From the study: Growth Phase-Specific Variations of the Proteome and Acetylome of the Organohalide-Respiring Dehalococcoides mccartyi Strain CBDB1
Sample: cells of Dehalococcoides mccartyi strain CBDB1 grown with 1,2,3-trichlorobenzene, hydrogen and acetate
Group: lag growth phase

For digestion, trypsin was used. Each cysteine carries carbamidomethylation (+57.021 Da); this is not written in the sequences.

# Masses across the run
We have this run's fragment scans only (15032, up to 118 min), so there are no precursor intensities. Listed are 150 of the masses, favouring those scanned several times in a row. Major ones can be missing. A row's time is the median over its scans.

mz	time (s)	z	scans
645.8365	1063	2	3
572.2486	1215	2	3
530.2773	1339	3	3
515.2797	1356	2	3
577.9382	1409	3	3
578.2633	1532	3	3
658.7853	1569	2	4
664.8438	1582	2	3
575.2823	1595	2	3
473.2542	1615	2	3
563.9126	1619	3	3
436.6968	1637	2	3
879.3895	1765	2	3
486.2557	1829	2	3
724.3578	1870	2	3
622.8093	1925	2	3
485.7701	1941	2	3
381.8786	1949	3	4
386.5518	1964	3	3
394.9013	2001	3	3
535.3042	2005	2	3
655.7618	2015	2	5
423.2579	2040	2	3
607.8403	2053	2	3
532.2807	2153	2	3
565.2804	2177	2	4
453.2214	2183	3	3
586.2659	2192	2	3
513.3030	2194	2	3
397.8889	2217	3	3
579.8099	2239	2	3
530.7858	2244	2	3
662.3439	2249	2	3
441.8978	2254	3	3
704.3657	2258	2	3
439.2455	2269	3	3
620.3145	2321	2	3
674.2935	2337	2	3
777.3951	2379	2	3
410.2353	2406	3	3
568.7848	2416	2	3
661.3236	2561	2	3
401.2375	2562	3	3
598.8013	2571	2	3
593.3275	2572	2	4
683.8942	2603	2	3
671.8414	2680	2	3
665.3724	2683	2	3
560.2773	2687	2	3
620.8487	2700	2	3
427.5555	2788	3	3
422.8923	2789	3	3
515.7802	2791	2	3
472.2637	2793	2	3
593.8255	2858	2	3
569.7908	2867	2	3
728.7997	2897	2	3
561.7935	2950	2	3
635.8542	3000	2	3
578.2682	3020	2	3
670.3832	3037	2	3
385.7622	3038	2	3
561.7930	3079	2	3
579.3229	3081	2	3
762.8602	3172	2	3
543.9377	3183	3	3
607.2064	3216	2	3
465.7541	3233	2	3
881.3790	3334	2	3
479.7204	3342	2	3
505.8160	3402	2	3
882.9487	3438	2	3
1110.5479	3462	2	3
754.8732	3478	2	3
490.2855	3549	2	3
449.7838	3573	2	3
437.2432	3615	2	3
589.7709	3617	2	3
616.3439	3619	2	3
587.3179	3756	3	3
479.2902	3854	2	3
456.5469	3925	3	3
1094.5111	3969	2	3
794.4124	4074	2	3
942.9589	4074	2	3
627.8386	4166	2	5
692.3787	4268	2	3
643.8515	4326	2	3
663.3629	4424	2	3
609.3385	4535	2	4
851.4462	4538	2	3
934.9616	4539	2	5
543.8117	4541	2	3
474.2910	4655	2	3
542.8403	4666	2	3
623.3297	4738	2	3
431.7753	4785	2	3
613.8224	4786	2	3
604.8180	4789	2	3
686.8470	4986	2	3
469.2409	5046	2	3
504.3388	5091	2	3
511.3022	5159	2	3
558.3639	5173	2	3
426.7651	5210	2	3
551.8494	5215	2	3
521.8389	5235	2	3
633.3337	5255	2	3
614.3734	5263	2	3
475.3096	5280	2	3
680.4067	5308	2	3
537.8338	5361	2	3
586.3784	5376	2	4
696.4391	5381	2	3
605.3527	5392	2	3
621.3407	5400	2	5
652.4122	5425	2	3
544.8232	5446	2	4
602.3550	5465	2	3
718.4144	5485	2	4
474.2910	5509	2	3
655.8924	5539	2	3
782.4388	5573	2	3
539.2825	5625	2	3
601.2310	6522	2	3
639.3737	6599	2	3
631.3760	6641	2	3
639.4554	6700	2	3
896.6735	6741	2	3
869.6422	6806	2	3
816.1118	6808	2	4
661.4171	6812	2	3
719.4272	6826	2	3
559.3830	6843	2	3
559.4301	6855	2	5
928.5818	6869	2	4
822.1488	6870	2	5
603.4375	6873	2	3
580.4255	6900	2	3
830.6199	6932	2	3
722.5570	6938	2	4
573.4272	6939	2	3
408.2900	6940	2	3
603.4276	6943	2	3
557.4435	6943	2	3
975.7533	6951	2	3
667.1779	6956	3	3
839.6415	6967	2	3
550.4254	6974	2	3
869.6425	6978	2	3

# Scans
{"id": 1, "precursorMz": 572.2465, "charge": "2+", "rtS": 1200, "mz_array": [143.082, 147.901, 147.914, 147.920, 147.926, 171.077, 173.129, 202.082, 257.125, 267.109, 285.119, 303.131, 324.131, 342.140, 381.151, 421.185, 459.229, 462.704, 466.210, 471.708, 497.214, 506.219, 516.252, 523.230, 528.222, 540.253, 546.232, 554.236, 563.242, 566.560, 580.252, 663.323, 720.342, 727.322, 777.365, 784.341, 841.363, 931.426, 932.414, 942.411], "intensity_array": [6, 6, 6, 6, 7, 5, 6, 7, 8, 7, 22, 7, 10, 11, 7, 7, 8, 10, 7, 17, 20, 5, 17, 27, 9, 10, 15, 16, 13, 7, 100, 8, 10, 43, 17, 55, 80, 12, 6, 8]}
Annotation: 466.21 y4; 523.23 y5; 580.25 y6; 727.32 y7; 784.34 y8; 841.36 y9; 421.19 y9(2+); 942.41 y10; 471.71 y10(2+); 202.08 b3; 303.13 b4; 459.23 y5-64; 516.25 y6-64; 663.32 y7-64; 720.34 y8-64; 777.37 y9-64; 462.70 y10-18(2+); 506.22 y11-18(2+); 285.12 b4-18; 342.14 b5-18; 546.23 b7-18; 563.24 precursor-18(2+)
Suggested sequence: GGSTGGFGGGM[Oxidation]SR
P(correct): 99%
Other candidates: none close
From: Zinc-binding protein (cbdbB26, A0A916KMY3)

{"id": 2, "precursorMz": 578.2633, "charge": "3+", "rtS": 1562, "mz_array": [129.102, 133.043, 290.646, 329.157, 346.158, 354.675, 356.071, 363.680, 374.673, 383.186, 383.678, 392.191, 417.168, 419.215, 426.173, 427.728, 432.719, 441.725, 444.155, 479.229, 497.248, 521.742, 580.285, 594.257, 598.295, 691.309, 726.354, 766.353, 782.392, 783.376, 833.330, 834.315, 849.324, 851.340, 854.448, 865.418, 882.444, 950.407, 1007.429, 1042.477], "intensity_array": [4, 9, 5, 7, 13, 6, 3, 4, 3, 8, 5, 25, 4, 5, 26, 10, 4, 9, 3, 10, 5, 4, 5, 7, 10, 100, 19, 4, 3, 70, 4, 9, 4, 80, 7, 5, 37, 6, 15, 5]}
Annotation: 479.23 y4; 594.26 y5; 691.31 y6; 346.16 y6(2+); 851.34 y7; 426.17 y7(2+); 950.41 y8; 1007.43 y9; 329.16 b3; 497.25 b5; 598.30 b6; 726.35 b7; 363.68 b7(2+); 783.38 b8; 392.19 b8(2+); 882.44 b9; 441.73 b9(2+); 1042.48 b10; 521.74 b10(2+); 129.10 y1-18; 833.33 y7-18; 834.32 y7-17; 417.17 y7-18(2+); 580.29 b6-18; 290.65 b6-18(2+); 354.68 b7-18(2+); 766.35 b8-17; 383.19 b8-18(2+); 383.68 b8-17(2+); 865.42 b9-17; 432.72 b9-18(2+); 854.45 a9; 444.16 internal PDCA; 133.04 imm C(cam)
Suggested sequence: N[Deamidated]GRPATQGVCPDCATK
P(correct): 95%
Other candidates: none close
From: DUF5679 domain-containing protein (C1G86_1334, A0A142VBG2)

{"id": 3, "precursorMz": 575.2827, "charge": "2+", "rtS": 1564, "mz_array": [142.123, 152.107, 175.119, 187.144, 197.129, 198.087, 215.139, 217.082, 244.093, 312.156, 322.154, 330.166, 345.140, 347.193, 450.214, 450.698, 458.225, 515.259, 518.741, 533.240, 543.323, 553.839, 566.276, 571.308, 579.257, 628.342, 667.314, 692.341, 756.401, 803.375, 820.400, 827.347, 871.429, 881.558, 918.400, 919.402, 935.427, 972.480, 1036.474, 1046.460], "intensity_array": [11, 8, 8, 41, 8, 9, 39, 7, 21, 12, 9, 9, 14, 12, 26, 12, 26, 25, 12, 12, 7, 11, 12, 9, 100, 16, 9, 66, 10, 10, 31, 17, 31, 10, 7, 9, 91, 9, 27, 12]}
Annotation: 175.12 y1; 322.15 y2; 450.21 y3; 579.26 y4; 692.34 y5; 820.40 y6; 935.43 y7; 1036.47 y8; 518.74 y8(2+); 215.14 b2; 330.17 b3; 458.23 b4; 571.31 b5; 515.26 y4-64; 628.34 y5-64; 756.40 y6-64; 803.38 y6-17; 871.43 y7-64; 918.40 y7-17; 972.48 y8-64; 197.13 b2-18; 312.16 b3-18; 187.14 a2; 566.28 precursor-18(2+); 217.08 internal TD; 244.09 internal DQ; 345.14 internal TDQ
Suggested sequence: LTDQIEQM[Oxidation]R
P(correct): 85%
Other candidates: LTDQLEQM[Oxidation]R 15%
From: DnaK suppressor protein (cbdbA1326, A0A916KNK1)

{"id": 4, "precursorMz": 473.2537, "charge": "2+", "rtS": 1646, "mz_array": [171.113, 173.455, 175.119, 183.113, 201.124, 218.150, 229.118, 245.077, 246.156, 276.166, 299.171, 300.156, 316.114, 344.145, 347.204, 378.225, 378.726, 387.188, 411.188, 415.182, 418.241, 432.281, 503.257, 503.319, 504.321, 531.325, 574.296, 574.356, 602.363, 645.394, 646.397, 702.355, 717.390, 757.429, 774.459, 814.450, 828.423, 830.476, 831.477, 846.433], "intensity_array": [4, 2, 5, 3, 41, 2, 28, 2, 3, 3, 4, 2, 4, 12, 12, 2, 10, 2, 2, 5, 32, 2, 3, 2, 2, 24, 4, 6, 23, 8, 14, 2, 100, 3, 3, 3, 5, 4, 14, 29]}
Annotation: 175.12 y1; 276.17 y2; 347.20 y3; 418.24 y4; 531.33 y5; 602.36 y6; 717.39 y7; 846.43 y8; 229.12 b2; 344.15 b3; 415.18 b4; 828.42 y8-18; 201.12 a2; 387.19 a4; 245.08 internal ED; 300.16 internal DAL; 316.11 internal EDA
Suggested sequence: VEDALAATR
P(correct): 99%
Other candidates: none close
From: Chaperonin GroEL (groEL, Q3ZYW8)
Likely co-fragmented peptide: LGQAAATIAK (2+), giving 171.11 b2; 218.15 y2; 299.17 b3; 432.28 y4; 503.32 y5; 574.36 y6; 645.39 y7; 830.48 y9

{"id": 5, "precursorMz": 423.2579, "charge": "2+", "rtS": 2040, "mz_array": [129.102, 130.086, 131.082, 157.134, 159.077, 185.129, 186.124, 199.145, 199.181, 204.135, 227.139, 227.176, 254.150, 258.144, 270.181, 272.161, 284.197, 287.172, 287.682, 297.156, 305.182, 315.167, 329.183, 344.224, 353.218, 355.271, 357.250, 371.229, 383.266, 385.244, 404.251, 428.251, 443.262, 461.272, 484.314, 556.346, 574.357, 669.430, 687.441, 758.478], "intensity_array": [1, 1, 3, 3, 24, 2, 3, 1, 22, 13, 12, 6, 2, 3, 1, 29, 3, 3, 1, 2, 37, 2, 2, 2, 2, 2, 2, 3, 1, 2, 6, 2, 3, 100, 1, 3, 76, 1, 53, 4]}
Annotation: 204.14 y2; 305.18 y3; 404.25 y4; 461.27 y5; 574.36 y6; 287.68 y6(2+); 687.44 y7; 344.22 y7(2+); 758.48 y8; 159.08 b2; 272.16 b3; 385.24 b4; 129.10 y1-18; 130.09 y1-17; 186.12 y2-18; 287.17 y3-18; 443.26 y5-18; 556.35 y6-18; 669.43 y7-18; 371.23 y8-17(2+); 254.15 b3-18; 131.08 a2; 357.25 a4; 157.13 internal AL-28; 185.13 internal AL; 199.18 internal LI-28; 227.18 internal LI; 258.14 internal GVT; 270.18 internal IGV; 284.20 internal LIG; 315.17 internal GVTG; 383.27 internal LIGV
Suggested sequence: SALIGVTGK
P(correct): 99%
Other candidates: none close
From: Cell division protein FtsA (ftsA, A0A916NUQ6)

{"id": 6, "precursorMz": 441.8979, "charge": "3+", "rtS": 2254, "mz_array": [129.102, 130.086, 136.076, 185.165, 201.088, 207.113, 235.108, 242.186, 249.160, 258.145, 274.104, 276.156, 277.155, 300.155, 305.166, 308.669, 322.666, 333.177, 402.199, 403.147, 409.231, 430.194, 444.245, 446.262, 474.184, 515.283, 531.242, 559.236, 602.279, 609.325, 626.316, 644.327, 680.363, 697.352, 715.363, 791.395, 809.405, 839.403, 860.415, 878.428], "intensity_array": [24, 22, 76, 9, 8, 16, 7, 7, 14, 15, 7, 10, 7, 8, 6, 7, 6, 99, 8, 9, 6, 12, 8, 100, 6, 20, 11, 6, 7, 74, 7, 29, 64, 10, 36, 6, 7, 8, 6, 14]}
Annotation: 276.16 y2; 333.18 y3; 446.26 y4; 609.33 y5; 305.17 y5(2+); 680.36 y6; 809.41 y7; 242.19 b2; 444.25 b4; 515.28 b5; 258.15 b5(2+); 644.33 b6; 322.67 b6(2+); 715.36 b7; 878.43 b8; 129.10 y1-18; 130.09 y1-17; 791.40 y7-18; 626.32 b6-18; 697.35 b7-18; 860.42 b8-18; 201.09 internal AE; 207.11 internal AY-28; 235.11 internal AY; 249.16 internal YL-28; 274.10 internal SDA; 277.16 internal YL; 300.16 internal LGE; 402.20 internal KSDA; 403.15 internal SDAE; 136.08 imm Y
Suggested sequence: LKSDAEAYLGEK
P(correct): 99%
Other candidates: none close
From: Chaperone protein DnaK (dnaK, Q3ZYV1)

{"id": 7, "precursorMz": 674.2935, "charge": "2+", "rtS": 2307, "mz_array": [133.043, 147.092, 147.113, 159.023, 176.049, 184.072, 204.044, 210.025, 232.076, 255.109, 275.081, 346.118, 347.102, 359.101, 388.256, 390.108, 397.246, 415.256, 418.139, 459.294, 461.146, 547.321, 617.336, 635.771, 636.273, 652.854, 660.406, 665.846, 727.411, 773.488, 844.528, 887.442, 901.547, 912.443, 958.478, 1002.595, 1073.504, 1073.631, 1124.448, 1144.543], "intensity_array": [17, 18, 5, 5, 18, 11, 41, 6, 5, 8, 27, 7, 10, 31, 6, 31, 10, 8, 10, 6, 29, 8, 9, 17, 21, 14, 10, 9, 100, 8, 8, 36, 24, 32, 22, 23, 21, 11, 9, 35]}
Annotation: 147.11 y1; 388.26 y3; 459.29 y4; 727.41 y7; 887.44 y8; 958.48 y9; 1073.50 y10; 1144.54 y11; 204.04 b1; 275.08 b2; 390.11 b3; 461.15 b4; 176.05 a1; 232.08 internal AC; 347.10 internal DAC; 418.14 internal ADAC; 133.04 imm C(cam)
Suggested sequence: [Carbamyl]-CADACPGNALQK
P(correct): 90%
Other candidates: none close
From: Reductive dehalogenase (rdhA, A0A916KLH3)

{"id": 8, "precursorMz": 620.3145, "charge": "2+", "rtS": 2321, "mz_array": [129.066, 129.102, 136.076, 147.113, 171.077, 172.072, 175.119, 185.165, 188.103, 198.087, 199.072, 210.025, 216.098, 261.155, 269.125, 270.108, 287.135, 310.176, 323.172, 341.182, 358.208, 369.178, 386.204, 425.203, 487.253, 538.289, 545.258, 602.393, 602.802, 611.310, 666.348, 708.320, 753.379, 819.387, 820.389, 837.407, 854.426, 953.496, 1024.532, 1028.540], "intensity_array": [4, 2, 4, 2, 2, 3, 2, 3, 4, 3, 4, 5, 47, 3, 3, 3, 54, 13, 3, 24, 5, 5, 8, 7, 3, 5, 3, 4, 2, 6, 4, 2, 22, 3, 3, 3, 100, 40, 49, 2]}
Annotation: 147.11 y1; 310.18 y2; 425.20 y3; 538.29 y4; 666.35 y5; 753.38 y6; 854.43 y7; 953.50 y8; 1024.53 y9; 216.10 b2; 287.14 b3; 386.20 b4; 487.25 b5; 129.10 y1-18; 837.41 y7-17; 198.09 b2-18; 199.07 b2-17; 269.13 b3-18; 270.11 b3-17; 369.18 b4-17; 188.10 a2; 358.21 a4; 611.31 precursor-18(2+); 136.08 imm Y
Suggested sequence: TNAVTSQLDYK
P(correct): 99%
Other candidates: none close
From: Myo-inositol-1-phosphate synthase family protein (cbdbA943, A0A916NZD4)

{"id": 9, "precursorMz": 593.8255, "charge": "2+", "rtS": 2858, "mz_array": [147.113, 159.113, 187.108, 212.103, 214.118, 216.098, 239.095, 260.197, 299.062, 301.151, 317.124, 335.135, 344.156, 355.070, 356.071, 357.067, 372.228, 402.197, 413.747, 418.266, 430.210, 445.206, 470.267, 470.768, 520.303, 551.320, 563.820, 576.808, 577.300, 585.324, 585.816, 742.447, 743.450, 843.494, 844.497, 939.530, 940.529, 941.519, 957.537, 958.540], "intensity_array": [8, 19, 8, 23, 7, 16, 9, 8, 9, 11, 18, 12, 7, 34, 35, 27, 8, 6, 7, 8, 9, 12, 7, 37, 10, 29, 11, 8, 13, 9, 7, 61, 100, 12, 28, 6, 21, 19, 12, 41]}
Annotation: 147.11 y1; 260.20 y2; 418.27 y4; 742.45 y7; 843.49 y8; 957.54 y9; 344.16 b3; 445.21 b4; 939.53 y9-18; 470.27 y9-18(2+); 212.10 b2-18
Suggested sequence: [Carbamyl]-SVNTPVQTGIK
P(correct): 90%
Other candidates: none close
From: ATP synthase subunit alpha (atpA, Q3ZZT9)

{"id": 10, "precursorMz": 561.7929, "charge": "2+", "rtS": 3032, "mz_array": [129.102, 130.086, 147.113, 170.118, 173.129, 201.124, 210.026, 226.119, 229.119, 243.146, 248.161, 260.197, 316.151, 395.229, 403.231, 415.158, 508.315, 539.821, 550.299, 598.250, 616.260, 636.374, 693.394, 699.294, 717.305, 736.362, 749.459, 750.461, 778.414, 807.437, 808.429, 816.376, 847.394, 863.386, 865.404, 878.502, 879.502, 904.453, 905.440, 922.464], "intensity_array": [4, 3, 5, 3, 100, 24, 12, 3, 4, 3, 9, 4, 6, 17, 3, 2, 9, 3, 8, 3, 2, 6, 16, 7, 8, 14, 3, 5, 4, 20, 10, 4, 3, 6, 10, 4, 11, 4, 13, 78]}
Annotation: 147.11 y1; 248.16 y2; 395.23 y3; 508.32 y4; 636.37 y5; 693.39 y6; 807.44 y7; 922.46 y8; 201.12 b2; 316.15 b3; 129.10 y1-18; 130.09 y1-17; 904.45 y8-18; 905.44 y8-17; 598.25 b6-17; 173.13 a2; 229.12 internal LD; 415.16 internal DNGQ
Suggested sequence: SLDNGQIFTK
P(correct): 99%
Other candidates: none close
From: Conserved domain protein (cbdbA1368, A0A916NZY3)

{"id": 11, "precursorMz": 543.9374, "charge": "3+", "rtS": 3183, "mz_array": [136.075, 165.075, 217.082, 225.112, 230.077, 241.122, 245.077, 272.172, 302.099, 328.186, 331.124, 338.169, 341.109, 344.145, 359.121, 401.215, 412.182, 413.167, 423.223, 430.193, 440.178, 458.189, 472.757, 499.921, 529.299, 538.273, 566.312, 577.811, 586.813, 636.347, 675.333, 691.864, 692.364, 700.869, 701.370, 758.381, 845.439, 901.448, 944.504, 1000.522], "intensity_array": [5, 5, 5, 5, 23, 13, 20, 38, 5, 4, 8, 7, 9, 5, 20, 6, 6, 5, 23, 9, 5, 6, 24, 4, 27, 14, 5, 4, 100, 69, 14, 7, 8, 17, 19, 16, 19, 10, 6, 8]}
Annotation: 272.17 y2; 401.22 y3; 538.27 y4; 675.33 y5; 338.17 y5(2+); 845.44 y7; 423.22 y7(2+); 944.50 y8; 472.76 y8(2+); 529.30 y9(2+); 586.81 y10(2+); 636.35 y11(2+); 700.87 y12(2+); 758.38 y13(2+); 230.08 b3; 359.12 b4; 458.19 b5; 577.81 y10-18(2+); 691.86 y12-18(2+); 341.11 b4-18; 440.18 b5-18; 331.12 a4; 430.19 a5; 217.08 internal DE-28; 245.08 internal DE; 302.10 internal GDE; 328.19 internal VDL; 344.15 internal DEV; 692.36 y12-18(2+) isotope; 701.37 y12(2+) isotope
Suggested sequence: GGDEVDLVGLHHEPR
P(correct): 99%
Other candidates: none close
From: Elongation factor Tu (tuf, Q3ZXX3)

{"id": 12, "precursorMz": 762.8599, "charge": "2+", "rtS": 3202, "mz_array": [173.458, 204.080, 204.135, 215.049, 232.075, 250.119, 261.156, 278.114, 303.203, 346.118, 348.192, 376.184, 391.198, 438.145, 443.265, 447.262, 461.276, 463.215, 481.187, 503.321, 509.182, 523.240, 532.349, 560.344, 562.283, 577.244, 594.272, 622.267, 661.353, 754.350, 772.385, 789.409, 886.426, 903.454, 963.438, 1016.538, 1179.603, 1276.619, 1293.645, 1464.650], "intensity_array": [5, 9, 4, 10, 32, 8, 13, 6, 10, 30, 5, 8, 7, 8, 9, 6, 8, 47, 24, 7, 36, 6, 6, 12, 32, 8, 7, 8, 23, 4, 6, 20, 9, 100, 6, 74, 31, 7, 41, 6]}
Annotation: 204.14 y2; 261.16 y3; 376.18 y4; 463.22 y5; 562.28 y6; 661.35 y7; 789.41 y8; 903.45 y9; 1016.54 y10; 1179.60 y11; 1293.65 y12; 232.08 b2; 346.12 b3; 509.18 b4; 622.27 b5; 963.44 b8; 772.39 y8-17; 886.43 y9-17; 1276.62 y12-17; 204.08 a2; 481.19 a4; 594.27 a5; 754.35 precursor-17(2+); 250.12 internal NY-28; 278.11 internal NY; 391.20 internal NYI; 438.15 internal CNY
Suggested sequence: ACNYINQVVSDGGK
P(correct): 99%
Other candidates: none close
From: Small ribosomal subunit protein uS2 (rpsB, Q3ZZC1)

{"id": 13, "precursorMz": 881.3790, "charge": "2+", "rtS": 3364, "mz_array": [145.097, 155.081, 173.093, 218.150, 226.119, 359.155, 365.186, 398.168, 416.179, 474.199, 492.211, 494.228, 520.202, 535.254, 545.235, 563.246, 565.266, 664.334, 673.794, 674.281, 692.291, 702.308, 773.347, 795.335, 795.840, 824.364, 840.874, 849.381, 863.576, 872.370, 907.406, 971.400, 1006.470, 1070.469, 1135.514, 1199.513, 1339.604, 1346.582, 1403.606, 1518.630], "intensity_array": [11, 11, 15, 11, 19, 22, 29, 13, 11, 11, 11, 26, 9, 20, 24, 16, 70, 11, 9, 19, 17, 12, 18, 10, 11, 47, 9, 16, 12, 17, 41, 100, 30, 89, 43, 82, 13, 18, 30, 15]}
Annotation: 218.15 y2; 365.19 y3; 494.23 y4; 565.27 y5; 664.33 y6; 824.36 y7; 971.40 y8; 1070.47 y9; 1199.51 y10; 1346.58 y11; 673.79 y11(2+); 1403.61 y12; 702.31 y12(2+); 1518.63 y13; 795.34 y14(2+); 173.09 b2; 359.16 b4; 416.18 b5; 563.25 b6; 692.29 b7; 907.41 y8-64; 1006.47 y9-64; 1135.51 y10-64; 1339.60 y12-64; 155.08 b2-18; 226.12 b3-18; 398.17 b5-18; 545.24 b6-18; 674.28 b7-18; 773.35 b8-18; 145.10 a2; 535.25 a6; 849.38 precursor-64(2+); 872.37 precursor-18(2+); 795.84 y14(2+) isotope
Suggested sequence: ATADGFEVM[Oxidation]CVAEM[Oxidation]AK
P(correct): 99%
Other candidates: none close
From: Ketol-acid reductoisomerase (NADP(+)) (ilvC, Q3ZXI2)

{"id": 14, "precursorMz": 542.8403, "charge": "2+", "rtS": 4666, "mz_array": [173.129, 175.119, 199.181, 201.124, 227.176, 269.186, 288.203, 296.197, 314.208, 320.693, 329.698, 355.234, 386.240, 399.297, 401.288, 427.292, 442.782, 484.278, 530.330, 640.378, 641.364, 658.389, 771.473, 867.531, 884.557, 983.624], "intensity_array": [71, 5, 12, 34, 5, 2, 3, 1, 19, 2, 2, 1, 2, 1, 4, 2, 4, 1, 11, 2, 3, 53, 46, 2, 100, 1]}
Annotation: 175.12 y1; 288.20 y2; 401.29 y3; 530.33 y4; 658.39 y5; 329.70 y5(2+); 771.47 y6; 386.24 y6(2+); 884.56 y7; 442.78 y7(2+); 983.62 y8; 201.12 b2; 314.21 b3; 427.29 b4; 640.38 y5-18; 641.36 y5-17; 320.69 y5-18(2+); 867.53 y7-17; 296.20 b3-18; 173.13 a2; 399.30 a4; 199.18 internal LI-28; 227.18 internal LI; 355.23 internal LIQ; 484.28 internal LIQE
Suggested sequence: TVLIQELIR
P(correct): 99%
Other candidates: none close
From: ATP synthase subunit beta (atpD, Q3ZZT7)

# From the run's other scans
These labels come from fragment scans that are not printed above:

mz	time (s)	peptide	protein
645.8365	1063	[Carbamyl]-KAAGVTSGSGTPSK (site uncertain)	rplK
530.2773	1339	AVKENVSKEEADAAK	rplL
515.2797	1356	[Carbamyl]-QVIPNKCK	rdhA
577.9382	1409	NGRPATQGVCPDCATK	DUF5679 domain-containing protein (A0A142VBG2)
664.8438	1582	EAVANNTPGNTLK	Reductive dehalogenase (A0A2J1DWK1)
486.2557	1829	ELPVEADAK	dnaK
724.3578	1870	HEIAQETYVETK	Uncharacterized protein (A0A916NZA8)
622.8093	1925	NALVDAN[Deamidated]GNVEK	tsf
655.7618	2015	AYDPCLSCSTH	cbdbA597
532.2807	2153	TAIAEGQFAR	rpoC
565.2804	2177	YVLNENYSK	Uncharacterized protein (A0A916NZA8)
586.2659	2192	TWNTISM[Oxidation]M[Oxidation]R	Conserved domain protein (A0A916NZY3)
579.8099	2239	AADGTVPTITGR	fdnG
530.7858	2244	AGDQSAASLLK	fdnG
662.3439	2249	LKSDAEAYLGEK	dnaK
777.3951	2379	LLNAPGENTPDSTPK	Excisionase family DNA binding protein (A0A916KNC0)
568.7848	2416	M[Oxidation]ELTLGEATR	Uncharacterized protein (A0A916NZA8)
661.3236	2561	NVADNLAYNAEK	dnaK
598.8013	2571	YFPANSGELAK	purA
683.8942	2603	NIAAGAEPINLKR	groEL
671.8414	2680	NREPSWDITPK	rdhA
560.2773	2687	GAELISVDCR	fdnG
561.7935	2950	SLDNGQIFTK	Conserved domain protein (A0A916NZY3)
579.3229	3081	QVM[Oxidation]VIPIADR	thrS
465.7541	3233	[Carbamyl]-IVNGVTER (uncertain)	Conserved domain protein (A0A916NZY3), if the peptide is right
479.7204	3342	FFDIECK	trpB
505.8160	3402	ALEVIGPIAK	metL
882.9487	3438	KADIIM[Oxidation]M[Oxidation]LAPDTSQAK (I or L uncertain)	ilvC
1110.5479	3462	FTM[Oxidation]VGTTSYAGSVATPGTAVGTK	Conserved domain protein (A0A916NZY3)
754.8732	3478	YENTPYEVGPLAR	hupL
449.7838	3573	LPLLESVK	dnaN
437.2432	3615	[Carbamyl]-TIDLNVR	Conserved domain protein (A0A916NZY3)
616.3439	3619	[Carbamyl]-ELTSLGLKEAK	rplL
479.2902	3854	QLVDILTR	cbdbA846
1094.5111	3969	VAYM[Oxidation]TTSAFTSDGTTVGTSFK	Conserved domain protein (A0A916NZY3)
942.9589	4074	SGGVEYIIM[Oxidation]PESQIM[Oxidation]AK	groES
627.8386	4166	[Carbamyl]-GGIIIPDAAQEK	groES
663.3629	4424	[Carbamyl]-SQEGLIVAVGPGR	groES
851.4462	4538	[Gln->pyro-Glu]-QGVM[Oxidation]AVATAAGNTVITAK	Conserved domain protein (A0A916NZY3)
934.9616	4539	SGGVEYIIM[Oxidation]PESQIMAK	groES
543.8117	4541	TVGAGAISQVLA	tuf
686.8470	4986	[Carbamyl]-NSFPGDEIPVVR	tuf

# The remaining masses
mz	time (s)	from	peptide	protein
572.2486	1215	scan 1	GGSTGGFGGGM[Oxidation]SR	cbdbB26
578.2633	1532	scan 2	N[Deamidated]GRPATQGVCPDCATK	DUF5679 domain-containing protein (A0A142VBG2)
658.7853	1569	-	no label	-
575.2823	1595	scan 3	LTDQIEQM[Oxidation]R	DnaK suppressor protein (A0A916KNK1)
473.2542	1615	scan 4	VEDALAATR	groEL
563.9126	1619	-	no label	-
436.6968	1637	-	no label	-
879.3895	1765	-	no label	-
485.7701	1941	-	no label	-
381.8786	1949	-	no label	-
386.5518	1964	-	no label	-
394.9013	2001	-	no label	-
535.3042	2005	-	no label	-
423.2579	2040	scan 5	SALIGVTGK	ftsA
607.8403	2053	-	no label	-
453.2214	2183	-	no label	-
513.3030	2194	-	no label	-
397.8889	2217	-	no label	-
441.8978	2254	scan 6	LKSDAEAYLGEK	dnaK
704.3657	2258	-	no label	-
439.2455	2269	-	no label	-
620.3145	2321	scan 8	TNAVTSQLDYK	cbdbA943
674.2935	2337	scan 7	[Carbamyl]-CADACPGNALQK	rdhA
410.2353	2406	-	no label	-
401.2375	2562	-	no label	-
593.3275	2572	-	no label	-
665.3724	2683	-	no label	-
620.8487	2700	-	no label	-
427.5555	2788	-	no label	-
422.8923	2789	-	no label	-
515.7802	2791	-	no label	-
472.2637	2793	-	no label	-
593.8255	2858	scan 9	[Carbamyl]-SVNTPVQTGIK	atpA
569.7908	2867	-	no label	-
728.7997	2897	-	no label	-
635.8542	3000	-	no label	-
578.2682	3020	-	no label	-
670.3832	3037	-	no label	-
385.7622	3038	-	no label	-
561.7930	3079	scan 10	SLDNGQIFTK	Conserved domain protein (A0A916NZY3)
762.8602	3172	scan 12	ACNYINQVVSDGGK	rpsB
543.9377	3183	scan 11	GGDEVDLVGLHHEPR	tuf
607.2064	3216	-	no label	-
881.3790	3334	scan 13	ATADGFEVM[Oxidation]CVAEM[Oxidation]AK	ilvC
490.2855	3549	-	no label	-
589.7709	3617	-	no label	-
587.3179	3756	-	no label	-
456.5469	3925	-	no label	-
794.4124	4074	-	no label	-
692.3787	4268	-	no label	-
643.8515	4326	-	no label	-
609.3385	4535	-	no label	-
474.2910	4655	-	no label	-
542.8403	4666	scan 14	TVLIQELIR	atpD
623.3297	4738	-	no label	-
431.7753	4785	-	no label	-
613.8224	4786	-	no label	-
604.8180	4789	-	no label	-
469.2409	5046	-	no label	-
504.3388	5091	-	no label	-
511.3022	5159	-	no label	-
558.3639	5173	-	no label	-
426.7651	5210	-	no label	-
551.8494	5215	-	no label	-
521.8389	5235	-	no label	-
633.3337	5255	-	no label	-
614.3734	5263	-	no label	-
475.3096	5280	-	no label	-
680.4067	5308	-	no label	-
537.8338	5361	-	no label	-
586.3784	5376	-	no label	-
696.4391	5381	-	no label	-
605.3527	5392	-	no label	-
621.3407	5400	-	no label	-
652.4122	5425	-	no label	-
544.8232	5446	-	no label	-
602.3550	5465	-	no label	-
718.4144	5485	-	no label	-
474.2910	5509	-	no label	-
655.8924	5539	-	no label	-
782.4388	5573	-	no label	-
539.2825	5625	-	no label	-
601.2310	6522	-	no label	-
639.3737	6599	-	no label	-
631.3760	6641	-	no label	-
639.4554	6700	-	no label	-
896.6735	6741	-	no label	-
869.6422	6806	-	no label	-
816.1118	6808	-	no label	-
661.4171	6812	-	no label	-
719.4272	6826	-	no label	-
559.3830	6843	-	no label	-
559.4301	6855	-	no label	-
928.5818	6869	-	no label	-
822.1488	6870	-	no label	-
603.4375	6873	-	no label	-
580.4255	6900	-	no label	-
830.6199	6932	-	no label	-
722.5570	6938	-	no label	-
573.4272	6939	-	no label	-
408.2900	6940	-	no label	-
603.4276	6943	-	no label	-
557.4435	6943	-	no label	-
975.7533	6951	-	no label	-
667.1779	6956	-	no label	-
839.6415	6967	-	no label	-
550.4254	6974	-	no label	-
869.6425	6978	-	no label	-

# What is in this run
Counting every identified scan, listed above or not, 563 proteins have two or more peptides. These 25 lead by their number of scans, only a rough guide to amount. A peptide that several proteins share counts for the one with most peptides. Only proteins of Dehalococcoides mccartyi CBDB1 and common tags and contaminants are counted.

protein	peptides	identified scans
Chaperonin GroEL (groEL, Q3ZYW8)	50	155
Conserved domain protein (cbdbA1368, A0A916NZY3)	25	154
Reductive dehalogenase (rdhA, A0A916KLH3)	34	134
Elongation factor Tu (tuf, Q3ZXX3)	19	92
Chaperone protein DnaK (dnaK, Q3ZYV1)	35	85
Formate dehydrogenase, major subunit (fdnG, A0A916KLL6)	33	75
Co-chaperonin GroES (groES, A0A916KN43)	12	74
DNA-directed RNA polymerase subunit beta (rpoB, Q3ZX01)	41	72
Methyl-accepting transducer domain-containing protein (cbdbA727, A0A916NZ72)	39	72
Ni/Fe hydrogenase large subunit (hupL, A0A916KLL3)	21	66
Large ribosomal subunit protein bL12 (rplL, Q3ZXY0)	15	57
Acetyl-CoA synthetase (cbdbA1077, A0A916KMQ7)	25	50
Conserved domain protein (cbdbA1024, A0A916KMN4)	23	50
ATP synthase subunit alpha (atpA, Q3ZZT9)	22	50
ATP synthase subunit beta (atpD, Q3ZZT7)	13	49
Polyribonucleotide nucleotidyltransferase (pnp, Q3ZXV6)	24	48
Reductive dehalogenase (CVH13_01062, A0A2J1DWK1)	18	46
DNA-directed RNA polymerase subunit beta' (rpoC, Q3ZX00)	32	45
Phospho-2-dehydro-3-deoxyheptonate aldolase (aroF, A0A916NUH4)	18	44
Vitamin B12-dependent ribonucleotide reductase (nrdA, A0A916KLQ9)	23	42
Tubulin-like protein CetZ (cetZ, A0A916NUN7)	17	42
Pyridoxal 5'-phosphate synthase subunit PdxS (pdxS, Q3ZZB8)	15	42
[Fe] hydrogenase, HymB subunit (hymB, A0A916KM88)	20	41
Fructose-1,6-bisphosphate aldolase/phosphatase (fbp, A0A916NZ79)	14	40
Ketol-acid reductoisomerase (NADP(+)) (ilvC, Q3ZXI2)	11	39